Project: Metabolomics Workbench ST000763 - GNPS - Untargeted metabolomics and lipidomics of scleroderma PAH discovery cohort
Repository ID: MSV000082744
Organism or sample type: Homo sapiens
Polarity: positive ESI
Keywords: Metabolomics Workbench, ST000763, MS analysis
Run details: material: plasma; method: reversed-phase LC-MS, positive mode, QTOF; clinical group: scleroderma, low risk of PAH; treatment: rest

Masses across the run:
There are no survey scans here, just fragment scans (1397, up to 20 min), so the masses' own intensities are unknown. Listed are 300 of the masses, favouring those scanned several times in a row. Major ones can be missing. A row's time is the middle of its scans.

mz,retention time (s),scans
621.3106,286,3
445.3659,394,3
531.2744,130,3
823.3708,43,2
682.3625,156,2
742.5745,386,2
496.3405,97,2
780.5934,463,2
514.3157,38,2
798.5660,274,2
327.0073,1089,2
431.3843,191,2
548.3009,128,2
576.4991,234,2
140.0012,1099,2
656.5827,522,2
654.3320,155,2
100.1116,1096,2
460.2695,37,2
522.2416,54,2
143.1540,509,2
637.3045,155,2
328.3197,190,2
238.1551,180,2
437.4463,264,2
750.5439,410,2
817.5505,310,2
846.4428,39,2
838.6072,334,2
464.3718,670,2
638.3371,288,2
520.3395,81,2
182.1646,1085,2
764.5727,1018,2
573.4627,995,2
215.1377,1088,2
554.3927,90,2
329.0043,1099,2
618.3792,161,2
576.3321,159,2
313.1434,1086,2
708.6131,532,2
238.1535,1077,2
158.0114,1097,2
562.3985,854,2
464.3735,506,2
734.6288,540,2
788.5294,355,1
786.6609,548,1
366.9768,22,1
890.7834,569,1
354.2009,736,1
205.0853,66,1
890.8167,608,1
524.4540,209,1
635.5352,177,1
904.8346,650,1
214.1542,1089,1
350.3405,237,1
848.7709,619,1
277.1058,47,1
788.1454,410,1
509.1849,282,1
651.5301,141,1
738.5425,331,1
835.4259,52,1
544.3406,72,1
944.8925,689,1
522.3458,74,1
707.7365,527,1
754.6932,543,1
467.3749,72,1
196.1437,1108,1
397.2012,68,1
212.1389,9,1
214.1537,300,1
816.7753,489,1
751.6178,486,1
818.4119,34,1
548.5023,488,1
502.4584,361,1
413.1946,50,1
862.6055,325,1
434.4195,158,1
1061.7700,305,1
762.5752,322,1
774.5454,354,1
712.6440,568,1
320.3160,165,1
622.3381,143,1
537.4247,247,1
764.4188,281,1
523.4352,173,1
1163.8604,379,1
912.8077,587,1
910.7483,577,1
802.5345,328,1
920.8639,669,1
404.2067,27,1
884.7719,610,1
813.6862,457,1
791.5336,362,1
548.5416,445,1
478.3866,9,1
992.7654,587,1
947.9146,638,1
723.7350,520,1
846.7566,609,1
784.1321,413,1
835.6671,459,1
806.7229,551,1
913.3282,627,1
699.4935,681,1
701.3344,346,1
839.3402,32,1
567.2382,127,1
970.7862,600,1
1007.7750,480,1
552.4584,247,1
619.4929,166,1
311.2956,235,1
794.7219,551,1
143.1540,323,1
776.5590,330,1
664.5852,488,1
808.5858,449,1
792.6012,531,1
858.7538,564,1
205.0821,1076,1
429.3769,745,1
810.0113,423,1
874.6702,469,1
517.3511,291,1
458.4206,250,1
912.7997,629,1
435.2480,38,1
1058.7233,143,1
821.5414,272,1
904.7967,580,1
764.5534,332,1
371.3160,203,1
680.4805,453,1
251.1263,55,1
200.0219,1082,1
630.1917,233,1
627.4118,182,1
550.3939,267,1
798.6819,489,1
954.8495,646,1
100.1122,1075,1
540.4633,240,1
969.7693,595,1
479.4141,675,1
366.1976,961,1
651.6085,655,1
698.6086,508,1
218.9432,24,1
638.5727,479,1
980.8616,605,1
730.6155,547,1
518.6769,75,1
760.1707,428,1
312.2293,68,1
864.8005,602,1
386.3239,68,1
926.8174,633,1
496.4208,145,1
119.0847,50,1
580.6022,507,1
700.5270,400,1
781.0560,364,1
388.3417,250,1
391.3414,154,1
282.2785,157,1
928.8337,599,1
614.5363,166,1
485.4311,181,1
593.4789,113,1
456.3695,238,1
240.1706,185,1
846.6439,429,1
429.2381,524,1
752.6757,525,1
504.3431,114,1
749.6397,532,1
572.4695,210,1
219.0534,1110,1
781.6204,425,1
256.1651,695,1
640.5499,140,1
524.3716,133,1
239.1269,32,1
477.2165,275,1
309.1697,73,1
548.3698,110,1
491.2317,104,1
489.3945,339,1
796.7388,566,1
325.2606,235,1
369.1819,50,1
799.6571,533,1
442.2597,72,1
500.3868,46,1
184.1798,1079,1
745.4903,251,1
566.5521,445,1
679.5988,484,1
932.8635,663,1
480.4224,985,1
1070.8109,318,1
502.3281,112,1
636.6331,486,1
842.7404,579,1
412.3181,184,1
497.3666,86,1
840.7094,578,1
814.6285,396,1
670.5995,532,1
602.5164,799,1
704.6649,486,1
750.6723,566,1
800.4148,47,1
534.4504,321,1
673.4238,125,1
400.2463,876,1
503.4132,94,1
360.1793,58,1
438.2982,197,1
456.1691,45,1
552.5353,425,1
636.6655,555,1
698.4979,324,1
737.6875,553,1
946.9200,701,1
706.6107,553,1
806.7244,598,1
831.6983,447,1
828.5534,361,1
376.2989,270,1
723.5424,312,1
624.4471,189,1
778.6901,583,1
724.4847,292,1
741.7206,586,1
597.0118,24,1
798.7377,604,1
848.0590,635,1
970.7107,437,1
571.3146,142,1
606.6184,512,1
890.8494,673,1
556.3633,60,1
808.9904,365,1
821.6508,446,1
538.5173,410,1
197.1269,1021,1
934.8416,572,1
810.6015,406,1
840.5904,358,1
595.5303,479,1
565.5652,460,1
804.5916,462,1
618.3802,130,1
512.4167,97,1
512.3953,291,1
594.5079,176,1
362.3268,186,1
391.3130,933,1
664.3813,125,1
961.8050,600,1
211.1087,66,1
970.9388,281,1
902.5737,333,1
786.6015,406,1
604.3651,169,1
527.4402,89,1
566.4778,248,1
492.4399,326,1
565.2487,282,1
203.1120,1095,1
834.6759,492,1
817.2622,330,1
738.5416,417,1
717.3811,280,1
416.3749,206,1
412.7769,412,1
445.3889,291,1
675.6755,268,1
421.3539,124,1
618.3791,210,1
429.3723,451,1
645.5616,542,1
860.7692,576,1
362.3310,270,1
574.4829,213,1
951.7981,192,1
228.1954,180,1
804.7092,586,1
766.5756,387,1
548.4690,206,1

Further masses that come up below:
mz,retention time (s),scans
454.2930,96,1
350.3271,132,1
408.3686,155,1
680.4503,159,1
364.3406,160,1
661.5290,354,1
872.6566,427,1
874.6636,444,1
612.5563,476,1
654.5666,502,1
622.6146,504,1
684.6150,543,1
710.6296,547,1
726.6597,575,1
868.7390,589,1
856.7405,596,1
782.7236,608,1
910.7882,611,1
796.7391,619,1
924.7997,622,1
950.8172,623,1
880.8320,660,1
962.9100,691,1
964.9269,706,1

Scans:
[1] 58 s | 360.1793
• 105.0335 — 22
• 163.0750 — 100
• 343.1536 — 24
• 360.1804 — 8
[M+NH4]+ of C20H22O5; a weak lead is Di(propylene glycol) dibenzoate, CC(COCC(C)OC(=O)c1ccccc1)OC(=O)c1ccccc1 or something close to it. Confidence 0.58.
Candidates for C20H22O5 [M+NH4]+, with the chance of each:
  Di(propylene glycol) dibenzoate, CC(COCC(C)OC(=O)c1ccccc1)OC(=O)c1ccccc1 (0.40)
  3-(3-benzoyloxypropoxy)propyl benzoate, O=C(OCCCOCCCOC(=O)c1ccccc1)c1ccccc1 (0.08)
  2-(2-benzoyloxypropoxy)propyl benzoate, CC(COC(=O)c1ccccc1)OCC(C)OC(=O)c1ccccc1 (0.04)
  2-(1-benzoyloxypropan-2-yloxy)propyl benzoate, CC(COC(=O)c1ccccc1)OC(C)COC(=O)c1ccccc1 (0.03)
  something else (0.45)
Fragment ions:
  105.0335 C7H5O+
  163.0750 C10H11O2+
  343.1536 C20H23O5+ (NH3 lost)
  360.1804 C20H26NO5+ (precursor)

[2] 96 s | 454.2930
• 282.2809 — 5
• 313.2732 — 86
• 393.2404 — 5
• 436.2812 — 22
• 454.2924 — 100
Level 3: LPE 16:0 | C21H44NO7P | [M+H]+.
Fragment ions:
  313.2732 C19H37O3+
  393.2404 C19H38O6P+ (C2H7NO lost)
  436.2812 C21H43NO6P+ (H2O lost)
  454.2924 C21H45NO7P+ (precursor)

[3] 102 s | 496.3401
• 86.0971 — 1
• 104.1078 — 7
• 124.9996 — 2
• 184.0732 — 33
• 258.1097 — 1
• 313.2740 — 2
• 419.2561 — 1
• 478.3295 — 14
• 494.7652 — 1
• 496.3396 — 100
Lipid: LPC 16:0 (C24H50NO7P, [M+H]+).
Fragment ions:
  86.0971 C5H12N+
  104.1078 C5H14NO+
  124.9996 C2H6O4P+
  184.0732 C5H15NO4P+
  313.2740 C19H37O3+
  478.3295 C24H49NO6P+ (H2O lost)
  496.3396 C24H51NO7P+ (precursor)

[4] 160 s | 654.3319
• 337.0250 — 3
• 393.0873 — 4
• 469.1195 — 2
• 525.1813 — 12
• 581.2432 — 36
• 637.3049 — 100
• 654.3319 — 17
Tentatively CC(C)(C)c1ccc(OP2(=O)OCC3(CO2)COP(=O)(Oc2ccc(C(C)(C)C)cc2C(C)(C)C)OC3)c(C(C)(C)C)c1 (C33H50O8P2, [M+NH4]+). Confidence 0.63.
Candidates for C33H50O8P2 [M+NH4]+, with the chance of each:
  CC(C)(C)c1ccc(OP2(=O)OCC3(CO2)COP(=O)(Oc2ccc(C(C)(C)C)cc2C(C)(C)C)OC3)c(C(C)(C)C)c1 (0.63)
  something else (0.37)
Fragment ions:
  525.1813 C25H35O8P2+
  581.2432 C29H43O8P2+ (C4H11N lost)
  637.3049 C33H51O8P2+ (NH3 lost)
  654.3319 C33H54NO8P2+ (precursor)

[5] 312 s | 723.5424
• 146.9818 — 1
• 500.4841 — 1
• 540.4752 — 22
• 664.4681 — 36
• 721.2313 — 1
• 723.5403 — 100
Tentatively the lipid SM 34:2;O2 (C39H77N2O6P, [M+Na]+). Confidence 0.55.
Fragment ions:
  664.4681 C36H68NNaO6P+ (C3H9N lost)
  723.5403 C39H77N2NaO6P+ (precursor)

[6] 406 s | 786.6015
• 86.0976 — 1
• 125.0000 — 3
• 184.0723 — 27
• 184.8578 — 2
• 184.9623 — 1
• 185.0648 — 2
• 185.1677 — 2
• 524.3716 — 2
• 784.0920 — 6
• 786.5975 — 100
Fragments are those of a phosphatidylcholine. Mass fits PC 36:2, C44H84NO8P, as [M+H]+. Only the total of carbons and double bonds is known.
Fragment ions:
  125.0000 C2H6O4P+
  524.3716 C26H55NO7P+
  786.5975 C44H85NO8P+ (precursor)

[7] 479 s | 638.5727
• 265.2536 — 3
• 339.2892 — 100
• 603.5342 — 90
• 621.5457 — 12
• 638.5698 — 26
DG 18:1_18:1, C39H72O5, [M+NH4]+; diacylglycerol by its class-specific fragments.
Fragment ions:
  339.2892 C21H39O3+
  603.5342 C39H71O4+ (H2O + NH3 lost)
  621.5457 C39H73O5+ (NH3 lost)
  638.5698 C39H76NO5+ (precursor)

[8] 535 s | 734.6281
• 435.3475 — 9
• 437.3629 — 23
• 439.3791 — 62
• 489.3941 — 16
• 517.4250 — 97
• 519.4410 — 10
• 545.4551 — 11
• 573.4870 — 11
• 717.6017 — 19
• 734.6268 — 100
Level 3: TG 42:3 | C45H80O6 | [M+NH4]+.
Fragment ions:
  435.3475 C27H47O4+
  437.3629 C27H49O4+
  439.3791 C27H51O4+
  489.3941 C31H53O4+
  517.4250 C33H57O4+
  519.4410 C33H59O4+
  545.4551 C35H61O4+
  573.4870 C37H65O4+
  717.6017 C45H81O6+ (NH3 lost)
  734.6268 C45H84NO6+ (precursor)

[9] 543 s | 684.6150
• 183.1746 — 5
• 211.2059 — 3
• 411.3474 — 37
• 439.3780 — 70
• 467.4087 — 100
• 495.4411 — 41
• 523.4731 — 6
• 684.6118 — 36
Level 3: TG 38:0 | C41H78O6 | [M+NH4]+.
Fragment ions:
  183.1746 C12H23O+
  411.3474 C25H47O4+
  439.3780 C27H51O4+
  467.4087 C29H55O4+
  495.4411 C31H59O4+
  523.4731 C33H63O4+
  684.6118 C41H82NO6+ (precursor)

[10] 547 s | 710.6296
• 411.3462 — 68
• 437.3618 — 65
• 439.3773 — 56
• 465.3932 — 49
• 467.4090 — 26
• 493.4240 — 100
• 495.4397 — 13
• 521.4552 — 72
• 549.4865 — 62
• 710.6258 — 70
triacylglycerol; TG 40:1; C43H80O6; [M+NH4]+.
Fragment ions:
  411.3462 C25H47O4+
  437.3618 C27H49O4+
  439.3773 C27H51O4+
  465.3932 C29H53O4+
  467.4090 C29H55O4+
  493.4240 C31H57O4+
  495.4397 C31H59O4+
  521.4552 C33H61O4+
  549.4865 C35H65O4+
  710.6258 C43H84NO6+ (precursor)

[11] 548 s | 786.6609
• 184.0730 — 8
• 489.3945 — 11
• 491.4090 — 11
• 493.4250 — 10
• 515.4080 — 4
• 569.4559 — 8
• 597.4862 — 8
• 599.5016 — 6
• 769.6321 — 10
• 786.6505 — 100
Lipid: TG 46:5 (C49H84O6, [M+NH4]+). Sum composition; the individual chains are not resolved.
Fragment ions:
  489.3945 C31H53O4+
  491.4090 C31H55O4+
  493.4250 C31H57O4+
  515.4080 C33H55O4+
  569.4559 C37H61O4+
  597.4862 C39H65O4+
  599.5016 C39H67O4+
  769.6321 C49H85O6+ (NH3 lost)

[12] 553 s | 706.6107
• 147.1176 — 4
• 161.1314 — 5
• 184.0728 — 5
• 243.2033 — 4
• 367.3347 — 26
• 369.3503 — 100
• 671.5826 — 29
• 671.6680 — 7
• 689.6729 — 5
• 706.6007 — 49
Tentatively the lipid CE 20:4;O (C47H76O3, [M+NH4]+). This scan alone may not settle the call. Confidence 0.69.
Fragment ions:
  147.1176 C11H15+
  367.3347 C27H43+
  369.3503 C27H45+

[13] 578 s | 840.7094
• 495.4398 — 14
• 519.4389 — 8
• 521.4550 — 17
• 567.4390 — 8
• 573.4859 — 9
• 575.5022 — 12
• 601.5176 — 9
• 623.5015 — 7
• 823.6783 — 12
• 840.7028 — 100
Lipid: TG 50:6 (C53H90O6, [M+NH4]+). Sum composition; the individual chains are not resolved.
Fragment ions:
  495.4398 C31H59O4+
  519.4389 C33H59O4+
  521.4550 C33H61O4+
  567.4390 C37H59O4+
  573.4859 C37H65O4+
  575.5022 C37H67O4+
  601.5176 C39H69O4+
  623.5015 C41H67O4+
  823.6783 C53H91O6+ (NH3 lost)
  840.7028 C53H94NO6+ (precursor)

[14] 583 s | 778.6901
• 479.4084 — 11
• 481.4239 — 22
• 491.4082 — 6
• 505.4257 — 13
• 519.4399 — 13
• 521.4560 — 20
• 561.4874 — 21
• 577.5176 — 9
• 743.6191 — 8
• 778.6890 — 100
Level 3: TG 45:2 | C48H88O6 | [M+NH4]+.
Fragment ions:
  479.4084 C30H55O4+
  481.4239 C30H57O4+
  491.4082 C31H55O4+
  505.4257 C32H57O4+
  519.4399 C33H59O4+
  521.4560 C33H61O4+
  561.4874 C36H65O4+
  577.5176 C37H69O4+
  778.6890 C48H92NO6+ (precursor)

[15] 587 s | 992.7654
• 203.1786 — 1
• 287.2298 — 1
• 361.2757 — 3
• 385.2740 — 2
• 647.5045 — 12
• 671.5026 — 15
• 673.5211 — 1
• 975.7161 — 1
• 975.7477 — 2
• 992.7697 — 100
Lipid: TG 62:14 (C65H98O6, [M+NH4]+).
Fragment ions:
  203.1786 C15H23+
  361.2757 C23H37O3+
  385.2740 C25H37O3+
  647.5045 C43H67O4+
  671.5026 C45H67O4+
  673.5211 C45H69O4+
  975.7477 C65H99O6+ (NH3 lost)
  992.7697 C65H102NO6+ (precursor)

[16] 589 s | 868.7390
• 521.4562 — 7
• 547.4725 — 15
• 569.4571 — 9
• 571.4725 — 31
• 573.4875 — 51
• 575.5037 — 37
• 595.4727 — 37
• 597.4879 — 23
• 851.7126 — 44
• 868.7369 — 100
Level 3: TG 52:6 | C55H94O6 | [M+NH4]+.
Fragment ions:
  521.4562 C33H61O4+
  547.4725 C35H63O4+
  569.4571 C37H61O4+
  571.4725 C37H63O4+
  573.4875 C37H65O4+
  575.5037 C37H67O4+
  595.4727 C39H63O4+
  597.4879 C39H65O4+
  851.7126 C55H95O6+ (NH3 lost)
  868.7369 C55H98NO6+ (precursor)

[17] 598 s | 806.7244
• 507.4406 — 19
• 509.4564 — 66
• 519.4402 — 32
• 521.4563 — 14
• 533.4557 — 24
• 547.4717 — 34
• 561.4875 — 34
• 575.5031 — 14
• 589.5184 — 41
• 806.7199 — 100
Level 3: TG 47:2 | C50H92O6 | [M+NH4]+.
Fragment ions:
  507.4406 C32H59O4+
  509.4564 C32H61O4+
  519.4402 C33H59O4+
  521.4563 C33H61O4+
  533.4557 C34H61O4+
  547.4717 C35H63O4+
  561.4875 C36H65O4+
  575.5031 C37H67O4+
  589.5184 C38H69O4+
  806.7199 C50H96NO6+ (precursor)

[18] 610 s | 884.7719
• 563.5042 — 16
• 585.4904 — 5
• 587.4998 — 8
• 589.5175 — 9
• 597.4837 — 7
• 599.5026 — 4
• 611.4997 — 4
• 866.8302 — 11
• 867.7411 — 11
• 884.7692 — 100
[M+NH4]+ of TG 53:5, C56H98O6 (rule-based lipid annotation).
Fragment ions:
  563.5042 C36H67O4+
  585.4904 C38H65O4+
  589.5175 C38H69O4+
  599.5026 C39H67O4+
  867.7411 C56H99O6+ (NH3 lost)
  884.7692 C56H102NO6+ (precursor)

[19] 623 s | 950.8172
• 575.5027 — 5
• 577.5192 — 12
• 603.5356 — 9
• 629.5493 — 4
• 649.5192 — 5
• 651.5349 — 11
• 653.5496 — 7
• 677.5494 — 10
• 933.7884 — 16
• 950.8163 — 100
Level 3: TG 58:7 | C61H104O6 | [M+NH4]+.
Fragment ions:
  575.5027 C37H67O4+
  577.5192 C37H69O4+
  603.5356 C39H71O4+
  629.5493 C41H73O4+
  649.5192 C43H69O4+
  651.5349 C43H71O4+
  653.5496 C43H73O4+
  677.5494 C45H73O4+
  933.7884 C61H105O6+ (NH3 lost)
  950.8163 C61H108NO6+ (precursor)

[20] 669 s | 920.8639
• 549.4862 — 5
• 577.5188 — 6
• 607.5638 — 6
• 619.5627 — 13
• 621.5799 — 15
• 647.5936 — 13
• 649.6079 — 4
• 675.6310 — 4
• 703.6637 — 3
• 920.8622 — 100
[M+NH4]+ of TG 55:1, C58H110O6 (rule-based lipid annotation).
Fragment ions:
  549.4862 C35H65O4+
  577.5188 C37H69O4+
  607.5638 C39H75O4+
  621.5799 C40H77O4+
  675.6310 C44H83O4+
  703.6637 C46H87O4+
  920.8622 C58H114NO6+ (precursor)

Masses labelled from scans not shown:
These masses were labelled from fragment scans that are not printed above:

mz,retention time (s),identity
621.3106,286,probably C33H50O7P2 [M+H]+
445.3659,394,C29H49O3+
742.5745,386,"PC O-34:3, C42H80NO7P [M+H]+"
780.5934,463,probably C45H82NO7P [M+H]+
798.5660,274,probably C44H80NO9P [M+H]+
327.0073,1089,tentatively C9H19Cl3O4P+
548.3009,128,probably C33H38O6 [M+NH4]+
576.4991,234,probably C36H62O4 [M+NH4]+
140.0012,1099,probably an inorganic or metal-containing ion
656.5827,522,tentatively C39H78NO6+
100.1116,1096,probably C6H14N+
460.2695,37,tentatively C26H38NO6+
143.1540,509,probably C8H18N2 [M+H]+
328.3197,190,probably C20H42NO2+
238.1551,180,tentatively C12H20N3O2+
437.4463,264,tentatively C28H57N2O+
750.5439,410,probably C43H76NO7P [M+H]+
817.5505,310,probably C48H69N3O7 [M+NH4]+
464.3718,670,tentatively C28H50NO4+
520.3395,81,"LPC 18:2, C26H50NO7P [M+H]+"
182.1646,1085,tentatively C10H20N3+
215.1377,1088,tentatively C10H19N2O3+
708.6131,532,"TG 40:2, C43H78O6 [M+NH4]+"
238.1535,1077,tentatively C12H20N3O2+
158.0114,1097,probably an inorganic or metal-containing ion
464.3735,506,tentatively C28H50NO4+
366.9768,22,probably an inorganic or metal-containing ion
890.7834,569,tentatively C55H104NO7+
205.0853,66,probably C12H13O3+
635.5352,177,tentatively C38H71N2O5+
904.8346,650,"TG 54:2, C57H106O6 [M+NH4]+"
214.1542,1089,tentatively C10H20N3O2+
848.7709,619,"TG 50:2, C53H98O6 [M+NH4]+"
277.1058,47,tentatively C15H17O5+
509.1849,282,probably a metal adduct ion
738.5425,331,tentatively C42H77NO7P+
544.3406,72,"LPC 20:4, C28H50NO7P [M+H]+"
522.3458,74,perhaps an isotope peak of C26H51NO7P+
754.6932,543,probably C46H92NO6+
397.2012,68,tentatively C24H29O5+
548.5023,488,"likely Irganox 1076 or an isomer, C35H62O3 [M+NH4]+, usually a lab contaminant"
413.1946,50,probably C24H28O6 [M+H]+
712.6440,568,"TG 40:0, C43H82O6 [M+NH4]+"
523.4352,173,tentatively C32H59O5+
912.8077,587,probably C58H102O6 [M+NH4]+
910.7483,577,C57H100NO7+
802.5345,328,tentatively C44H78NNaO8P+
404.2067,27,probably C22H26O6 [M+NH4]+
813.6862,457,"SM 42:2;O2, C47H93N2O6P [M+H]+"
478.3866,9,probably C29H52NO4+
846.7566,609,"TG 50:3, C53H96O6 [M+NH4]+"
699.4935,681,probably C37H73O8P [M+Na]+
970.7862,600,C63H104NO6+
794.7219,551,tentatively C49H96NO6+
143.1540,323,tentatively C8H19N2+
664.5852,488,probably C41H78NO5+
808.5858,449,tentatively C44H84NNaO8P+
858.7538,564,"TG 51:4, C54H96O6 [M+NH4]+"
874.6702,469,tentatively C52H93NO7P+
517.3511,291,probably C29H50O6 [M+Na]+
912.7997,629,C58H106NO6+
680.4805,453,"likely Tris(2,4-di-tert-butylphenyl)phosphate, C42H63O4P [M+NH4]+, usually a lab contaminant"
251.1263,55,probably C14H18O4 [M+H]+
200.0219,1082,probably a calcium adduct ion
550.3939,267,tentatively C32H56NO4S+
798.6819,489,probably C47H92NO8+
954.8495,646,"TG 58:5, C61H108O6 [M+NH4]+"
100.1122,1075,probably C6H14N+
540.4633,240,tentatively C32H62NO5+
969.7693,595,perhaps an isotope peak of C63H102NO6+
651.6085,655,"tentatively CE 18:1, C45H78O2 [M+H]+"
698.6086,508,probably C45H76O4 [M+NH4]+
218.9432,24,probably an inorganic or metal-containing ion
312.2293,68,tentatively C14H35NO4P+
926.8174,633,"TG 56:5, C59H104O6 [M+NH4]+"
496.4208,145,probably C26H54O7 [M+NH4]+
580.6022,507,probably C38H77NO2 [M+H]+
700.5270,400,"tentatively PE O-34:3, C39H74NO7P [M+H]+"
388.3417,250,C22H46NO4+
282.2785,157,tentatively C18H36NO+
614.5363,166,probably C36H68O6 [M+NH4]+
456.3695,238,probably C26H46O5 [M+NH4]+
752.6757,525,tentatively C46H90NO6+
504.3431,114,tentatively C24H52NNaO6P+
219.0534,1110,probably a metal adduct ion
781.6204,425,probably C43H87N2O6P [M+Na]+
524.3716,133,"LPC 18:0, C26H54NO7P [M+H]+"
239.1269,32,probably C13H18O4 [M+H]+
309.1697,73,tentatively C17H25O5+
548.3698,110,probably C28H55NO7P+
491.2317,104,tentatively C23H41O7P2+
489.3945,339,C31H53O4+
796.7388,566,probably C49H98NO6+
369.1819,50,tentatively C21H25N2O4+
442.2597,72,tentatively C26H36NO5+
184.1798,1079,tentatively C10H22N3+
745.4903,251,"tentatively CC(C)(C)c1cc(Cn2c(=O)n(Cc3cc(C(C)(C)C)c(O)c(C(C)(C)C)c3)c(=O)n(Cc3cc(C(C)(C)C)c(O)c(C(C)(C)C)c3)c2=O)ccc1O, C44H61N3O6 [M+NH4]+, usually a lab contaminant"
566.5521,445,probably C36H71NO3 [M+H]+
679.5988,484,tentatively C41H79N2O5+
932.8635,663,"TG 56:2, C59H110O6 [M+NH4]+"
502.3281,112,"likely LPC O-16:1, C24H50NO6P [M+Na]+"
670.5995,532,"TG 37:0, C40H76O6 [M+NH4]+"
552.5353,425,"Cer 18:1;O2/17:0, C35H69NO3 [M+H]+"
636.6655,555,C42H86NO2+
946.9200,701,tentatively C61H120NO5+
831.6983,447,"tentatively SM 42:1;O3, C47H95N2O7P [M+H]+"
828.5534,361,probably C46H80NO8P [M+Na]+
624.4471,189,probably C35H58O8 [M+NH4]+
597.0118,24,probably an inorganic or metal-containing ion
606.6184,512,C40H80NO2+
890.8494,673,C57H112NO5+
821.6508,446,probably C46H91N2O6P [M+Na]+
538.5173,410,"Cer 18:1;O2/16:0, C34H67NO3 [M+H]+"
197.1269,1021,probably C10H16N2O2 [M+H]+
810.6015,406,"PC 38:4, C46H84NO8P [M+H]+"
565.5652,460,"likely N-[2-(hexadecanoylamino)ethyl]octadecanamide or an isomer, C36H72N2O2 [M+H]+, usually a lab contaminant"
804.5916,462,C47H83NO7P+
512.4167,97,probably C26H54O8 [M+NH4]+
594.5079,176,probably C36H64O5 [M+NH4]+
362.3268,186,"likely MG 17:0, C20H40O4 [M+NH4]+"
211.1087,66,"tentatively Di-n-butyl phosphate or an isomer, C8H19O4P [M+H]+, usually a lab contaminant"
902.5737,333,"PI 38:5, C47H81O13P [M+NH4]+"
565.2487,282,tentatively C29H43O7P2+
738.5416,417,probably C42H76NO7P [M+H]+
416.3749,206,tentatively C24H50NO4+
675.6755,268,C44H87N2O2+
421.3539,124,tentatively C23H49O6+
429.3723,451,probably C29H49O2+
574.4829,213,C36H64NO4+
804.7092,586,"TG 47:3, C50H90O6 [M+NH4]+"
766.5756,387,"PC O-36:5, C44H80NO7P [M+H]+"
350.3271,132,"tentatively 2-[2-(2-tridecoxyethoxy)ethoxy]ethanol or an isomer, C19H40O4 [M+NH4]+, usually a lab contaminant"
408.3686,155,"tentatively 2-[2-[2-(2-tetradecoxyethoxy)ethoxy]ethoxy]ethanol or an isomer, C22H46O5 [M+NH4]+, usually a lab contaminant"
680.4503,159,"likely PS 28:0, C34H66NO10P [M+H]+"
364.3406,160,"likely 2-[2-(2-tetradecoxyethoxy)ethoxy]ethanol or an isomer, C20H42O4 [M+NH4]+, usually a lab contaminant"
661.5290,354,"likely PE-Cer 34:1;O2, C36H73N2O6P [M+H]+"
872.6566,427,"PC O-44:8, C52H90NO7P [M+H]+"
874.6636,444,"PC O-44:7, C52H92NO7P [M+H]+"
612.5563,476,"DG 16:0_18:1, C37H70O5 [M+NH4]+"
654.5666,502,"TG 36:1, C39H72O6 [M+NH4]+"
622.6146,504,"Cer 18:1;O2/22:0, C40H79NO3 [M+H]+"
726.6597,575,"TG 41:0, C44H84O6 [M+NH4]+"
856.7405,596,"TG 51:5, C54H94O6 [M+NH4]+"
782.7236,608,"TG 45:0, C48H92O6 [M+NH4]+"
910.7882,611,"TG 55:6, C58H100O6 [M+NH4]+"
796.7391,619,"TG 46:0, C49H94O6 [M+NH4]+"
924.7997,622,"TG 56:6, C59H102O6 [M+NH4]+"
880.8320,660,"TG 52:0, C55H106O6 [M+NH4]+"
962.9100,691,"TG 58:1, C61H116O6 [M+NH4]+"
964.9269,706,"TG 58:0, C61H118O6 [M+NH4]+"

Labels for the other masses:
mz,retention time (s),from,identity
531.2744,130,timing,probably [M+H]+ of the molecule that gives 548.3009 (C33H38O6)
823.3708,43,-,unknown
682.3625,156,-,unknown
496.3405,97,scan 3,"LPC 16:0, C24H50NO7P [M+H]+"
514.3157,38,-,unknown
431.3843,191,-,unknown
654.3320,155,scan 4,"tentatively CC(C)(C)c1ccc(OP2(=O)OCC3(CO2)COP(=O)(Oc2ccc(C(C)(C)C)cc2C(C)(C)C)OC3)c(C(C)(C)C)c1, C33H50O8P2 [M+NH4]+, usually a lab contaminant"
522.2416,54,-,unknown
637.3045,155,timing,"probably [M+H]+ of the molecule that gives 654.3320 (C33H50O8P2), usually a lab contaminant"
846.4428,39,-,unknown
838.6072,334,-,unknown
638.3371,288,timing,probably [M+NH4]+ of the molecule that gives 621.3106 (C33H50O7P2)
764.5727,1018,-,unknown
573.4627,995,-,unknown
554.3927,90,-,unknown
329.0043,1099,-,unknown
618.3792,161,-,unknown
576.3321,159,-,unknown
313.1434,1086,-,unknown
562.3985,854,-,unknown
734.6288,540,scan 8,"TG 42:3, C45H80O6 [M+NH4]+"
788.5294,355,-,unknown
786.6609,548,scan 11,"TG 46:5, C49H84O6 [M+NH4]+"
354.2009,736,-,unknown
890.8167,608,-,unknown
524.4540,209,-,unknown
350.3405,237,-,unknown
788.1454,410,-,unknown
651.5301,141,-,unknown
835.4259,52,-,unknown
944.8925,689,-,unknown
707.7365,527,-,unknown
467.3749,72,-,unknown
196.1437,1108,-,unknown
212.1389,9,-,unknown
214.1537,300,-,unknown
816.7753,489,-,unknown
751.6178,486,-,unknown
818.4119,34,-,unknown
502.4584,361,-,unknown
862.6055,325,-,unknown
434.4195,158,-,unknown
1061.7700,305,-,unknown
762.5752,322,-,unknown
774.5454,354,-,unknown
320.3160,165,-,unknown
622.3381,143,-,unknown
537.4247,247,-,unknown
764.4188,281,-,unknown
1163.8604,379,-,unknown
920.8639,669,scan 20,"TG 55:1, C58H110O6 [M+NH4]+"
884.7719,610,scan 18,"TG 53:5, C56H98O6 [M+NH4]+"
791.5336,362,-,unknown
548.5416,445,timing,probably [M+H-H2O]+ of the molecule that gives 566.5521 (C36H71NO3)
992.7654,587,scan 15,"TG 62:14, C65H98O6 [M+NH4]+"
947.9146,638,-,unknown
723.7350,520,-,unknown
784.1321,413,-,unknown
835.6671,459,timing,probably [M+Na]+ of the molecule that gives 813.6862 (SM 42:2;O2)
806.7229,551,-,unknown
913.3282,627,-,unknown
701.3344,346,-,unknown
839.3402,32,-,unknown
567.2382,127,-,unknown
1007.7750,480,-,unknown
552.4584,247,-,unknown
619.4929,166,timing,probably [M+Na]+ of the molecule that gives 614.5363 (C36H68O6)
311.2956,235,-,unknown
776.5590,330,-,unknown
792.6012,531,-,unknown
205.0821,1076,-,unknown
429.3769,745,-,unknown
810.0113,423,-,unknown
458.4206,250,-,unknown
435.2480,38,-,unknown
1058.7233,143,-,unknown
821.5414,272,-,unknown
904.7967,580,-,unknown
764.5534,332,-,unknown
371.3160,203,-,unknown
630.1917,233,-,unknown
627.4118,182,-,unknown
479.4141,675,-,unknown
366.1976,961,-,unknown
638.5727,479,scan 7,"DG 18:1_18:1, C39H72O5 [M+NH4]+"
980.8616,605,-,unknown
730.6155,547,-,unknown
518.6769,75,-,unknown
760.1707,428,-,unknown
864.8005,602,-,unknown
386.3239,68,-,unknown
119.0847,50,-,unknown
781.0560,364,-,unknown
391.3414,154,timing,"probably [M+H]+ of the molecule that gives 408.3686 (C22H46O5), usually a lab contaminant"
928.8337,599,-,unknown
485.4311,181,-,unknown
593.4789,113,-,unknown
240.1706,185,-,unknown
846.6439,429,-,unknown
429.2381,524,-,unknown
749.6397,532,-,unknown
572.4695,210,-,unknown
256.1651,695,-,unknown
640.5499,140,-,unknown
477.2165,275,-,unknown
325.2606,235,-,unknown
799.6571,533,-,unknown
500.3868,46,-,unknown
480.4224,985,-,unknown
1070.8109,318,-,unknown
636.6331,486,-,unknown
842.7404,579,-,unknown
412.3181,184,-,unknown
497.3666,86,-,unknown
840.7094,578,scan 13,"TG 50:6, C53H90O6 [M+NH4]+"
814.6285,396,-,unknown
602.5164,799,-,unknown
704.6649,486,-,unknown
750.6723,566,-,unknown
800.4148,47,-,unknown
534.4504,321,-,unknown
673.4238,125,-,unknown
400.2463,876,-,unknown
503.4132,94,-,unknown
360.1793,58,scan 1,"tentatively Di(propylene glycol) dibenzoate or an isomer, C20H22O5 [M+NH4]+, usually a lab contaminant"
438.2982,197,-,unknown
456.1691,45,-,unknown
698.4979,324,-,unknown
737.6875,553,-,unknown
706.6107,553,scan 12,"tentatively CE 20:4;O, C47H76O3 [M+NH4]+"
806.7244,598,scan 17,"TG 47:2, C50H92O6 [M+NH4]+"
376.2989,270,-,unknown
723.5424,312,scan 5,"tentatively SM 34:2;O2, C39H77N2O6P [M+Na]+"
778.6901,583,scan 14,"TG 45:2, C48H88O6 [M+NH4]+"
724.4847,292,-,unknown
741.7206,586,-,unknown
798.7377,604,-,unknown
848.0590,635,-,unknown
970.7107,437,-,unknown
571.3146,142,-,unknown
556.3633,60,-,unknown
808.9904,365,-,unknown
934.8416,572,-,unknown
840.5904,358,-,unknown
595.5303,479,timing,probably [M+H]+ of the molecule that gives 612.5563 (DG 16:0_18:1)
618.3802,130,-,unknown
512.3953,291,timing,probably [M+NH4]+ of the molecule that gives 517.3511 (C29H50O6)
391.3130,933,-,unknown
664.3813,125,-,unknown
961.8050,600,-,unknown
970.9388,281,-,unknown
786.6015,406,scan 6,"PC 36:2, C44H84NO8P [M+H]+"
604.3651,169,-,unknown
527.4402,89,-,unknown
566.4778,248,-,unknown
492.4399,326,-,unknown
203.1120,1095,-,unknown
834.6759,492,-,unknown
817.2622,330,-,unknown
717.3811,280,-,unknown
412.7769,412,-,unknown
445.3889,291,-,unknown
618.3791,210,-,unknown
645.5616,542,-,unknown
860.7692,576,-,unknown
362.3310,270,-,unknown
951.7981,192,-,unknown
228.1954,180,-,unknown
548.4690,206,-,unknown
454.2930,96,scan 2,"LPE 16:0, C21H44NO7P [M+H]+"
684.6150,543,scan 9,"TG 38:0, C41H78O6 [M+NH4]+"
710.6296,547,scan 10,"TG 40:1, C43H80O6 [M+NH4]+"
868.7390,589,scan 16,"TG 52:6, C55H94O6 [M+NH4]+"
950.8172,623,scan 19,"TG 58:7, C61H104O6 [M+NH4]+"

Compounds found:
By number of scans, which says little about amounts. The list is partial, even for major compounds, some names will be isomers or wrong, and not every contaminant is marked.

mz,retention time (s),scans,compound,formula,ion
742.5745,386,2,PC O-34:3,C42H80NO7P,[M+H]+
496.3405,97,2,LPC 16:0,C24H50NO7P,[M+H]+
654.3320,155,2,"tentatively CC(C)(C)c1ccc(OP2(=O)OCC3(CO2)COP(=O)(Oc2ccc(C(C)(C)C)cc2C(C)(C)C)OC3)c(C(C)(C)C)c1, usually a lab contaminant",C33H50O8P2,[M+NH4]+
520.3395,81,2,LPC 18:2,C26H50NO7P,[M+H]+
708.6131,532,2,TG 40:2,C43H78O6,[M+NH4]+
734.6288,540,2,TG 42:3,C45H80O6,[M+NH4]+
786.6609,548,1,TG 46:5,C49H84O6,[M+NH4]+
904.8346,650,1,TG 54:2,C57H106O6,[M+NH4]+
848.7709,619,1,TG 50:2,C53H98O6,[M+NH4]+
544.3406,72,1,LPC 20:4,C28H50NO7P,[M+H]+
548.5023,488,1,"likely Irganox 1076 or an isomer, usually a lab contaminant",C35H62O3,[M+NH4]+
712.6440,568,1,TG 40:0,C43H82O6,[M+NH4]+
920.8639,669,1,TG 55:1,C58H110O6,[M+NH4]+
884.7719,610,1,TG 53:5,C56H98O6,[M+NH4]+
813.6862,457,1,SM 42:2;O2,C47H93N2O6P,[M+H]+
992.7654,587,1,TG 62:14,C65H98O6,[M+NH4]+
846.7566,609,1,TG 50:3,C53H96O6,[M+NH4]+
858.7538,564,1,TG 51:4,C54H96O6,[M+NH4]+
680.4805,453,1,"likely Tris(2,4-di-tert-butylphenyl)phosphate, usually a lab contaminant",C42H63O4P,[M+NH4]+
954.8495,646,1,TG 58:5,C61H108O6,[M+NH4]+
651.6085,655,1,tentatively CE 18:1,C45H78O2,[M+H]+
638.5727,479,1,DG 18:1_18:1,C39H72O5,[M+NH4]+
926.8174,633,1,TG 56:5,C59H104O6,[M+NH4]+
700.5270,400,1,tentatively PE O-34:3,C39H74NO7P,[M+H]+
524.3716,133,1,LPC 18:0,C26H54NO7P,[M+H]+
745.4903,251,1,"tentatively CC(C)(C)c1cc(Cn2c(=O)n(Cc3cc(C(C)(C)C)c(O)c(C(C)(C)C)c3)c(=O)n(Cc3cc(C(C)(C)C)c(O)c(C(C)(C)C)c3)c2=O)ccc1O, usually a lab contaminant",C44H61N3O6,[M+NH4]+
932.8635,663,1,TG 56:2,C59H110O6,[M+NH4]+
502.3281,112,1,likely LPC O-16:1,C24H50NO6P,[M+Na]+
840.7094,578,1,TG 50:6,C53H90O6,[M+NH4]+
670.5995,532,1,TG 37:0,C40H76O6,[M+NH4]+
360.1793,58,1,"tentatively Di(propylene glycol) dibenzoate or an isomer, usually a lab contaminant",C20H22O5,[M+NH4]+
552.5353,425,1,Cer 18:1;O2/17:0,C35H69NO3,[M+H]+
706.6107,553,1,tentatively CE 20:4;O,C47H76O3,[M+NH4]+
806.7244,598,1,TG 47:2,C50H92O6,[M+NH4]+
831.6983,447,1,tentatively SM 42:1;O3,C47H95N2O7P,[M+H]+
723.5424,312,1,tentatively SM 34:2;O2,C39H77N2O6P,[M+Na]+
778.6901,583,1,TG 45:2,C48H88O6,[M+NH4]+
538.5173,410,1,Cer 18:1;O2/16:0,C34H67NO3,[M+H]+
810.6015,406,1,PC 38:4,C46H84NO8P,[M+H]+
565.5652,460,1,"likely N-[2-(hexadecanoylamino)ethyl]octadecanamide or an isomer, usually a lab contaminant",C36H72N2O2,[M+H]+
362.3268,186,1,likely MG 17:0,C20H40O4,[M+NH4]+
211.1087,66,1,"tentatively Di-n-butyl phosphate or an isomer, usually a lab contaminant",C8H19O4P,[M+H]+
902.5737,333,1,PI 38:5,C47H81O13P,[M+NH4]+
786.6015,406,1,PC 36:2,C44H84NO8P,[M+H]+
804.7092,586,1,TG 47:3,C50H90O6,[M+NH4]+
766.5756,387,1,PC O-36:5,C44H80NO7P,[M+H]+
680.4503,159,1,likely PS 28:0,C34H66NO10P,[M+H]+
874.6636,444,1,PC O-44:7,C52H92NO7P,[M+H]+
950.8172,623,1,TG 58:7,C61H104O6,[M+NH4]+
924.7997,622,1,TG 56:6,C59H102O6,[M+NH4]+
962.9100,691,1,TG 58:1,C61H116O6,[M+NH4]+
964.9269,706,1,TG 58:0,C61H118O6,[M+NH4]+
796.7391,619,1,TG 46:0,C49H94O6,[M+NH4]+
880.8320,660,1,TG 52:0,C55H106O6,[M+NH4]+
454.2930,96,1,LPE 16:0,C21H44NO7P,[M+H]+
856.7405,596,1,TG 51:5,C54H94O6,[M+NH4]+
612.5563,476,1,DG 16:0_18:1,C37H70O5,[M+NH4]+
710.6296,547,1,TG 40:1,C43H80O6,[M+NH4]+
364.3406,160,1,"likely 2-[2-(2-tetradecoxyethoxy)ethoxy]ethanol or an isomer, usually a lab contaminant",C20H42O4,[M+NH4]+
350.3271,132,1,"tentatively 2-[2-(2-tridecoxyethoxy)ethoxy]ethanol or an isomer, usually a lab contaminant",C19H40O4,[M+NH4]+
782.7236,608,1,TG 45:0,C48H92O6,[M+NH4]+
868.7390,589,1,TG 52:6,C55H94O6,[M+NH4]+
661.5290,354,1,likely PE-Cer 34:1;O2,C36H73N2O6P,[M+H]+
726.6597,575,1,TG 41:0,C44H84O6,[M+NH4]+
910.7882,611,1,TG 55:6,C58H100O6,[M+NH4]+
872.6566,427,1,PC O-44:8,C52H90NO7P,[M+H]+
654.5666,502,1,TG 36:1,C39H72O6,[M+NH4]+
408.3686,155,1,"tentatively 2-[2-[2-(2-tetradecoxyethoxy)ethoxy]ethoxy]ethanol or an isomer, usually a lab contaminant",C22H46O5,[M+NH4]+
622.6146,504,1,Cer 18:1;O2/22:0,C40H79NO3,[M+H]+
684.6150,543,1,TG 38:0,C41H78O6,[M+NH4]+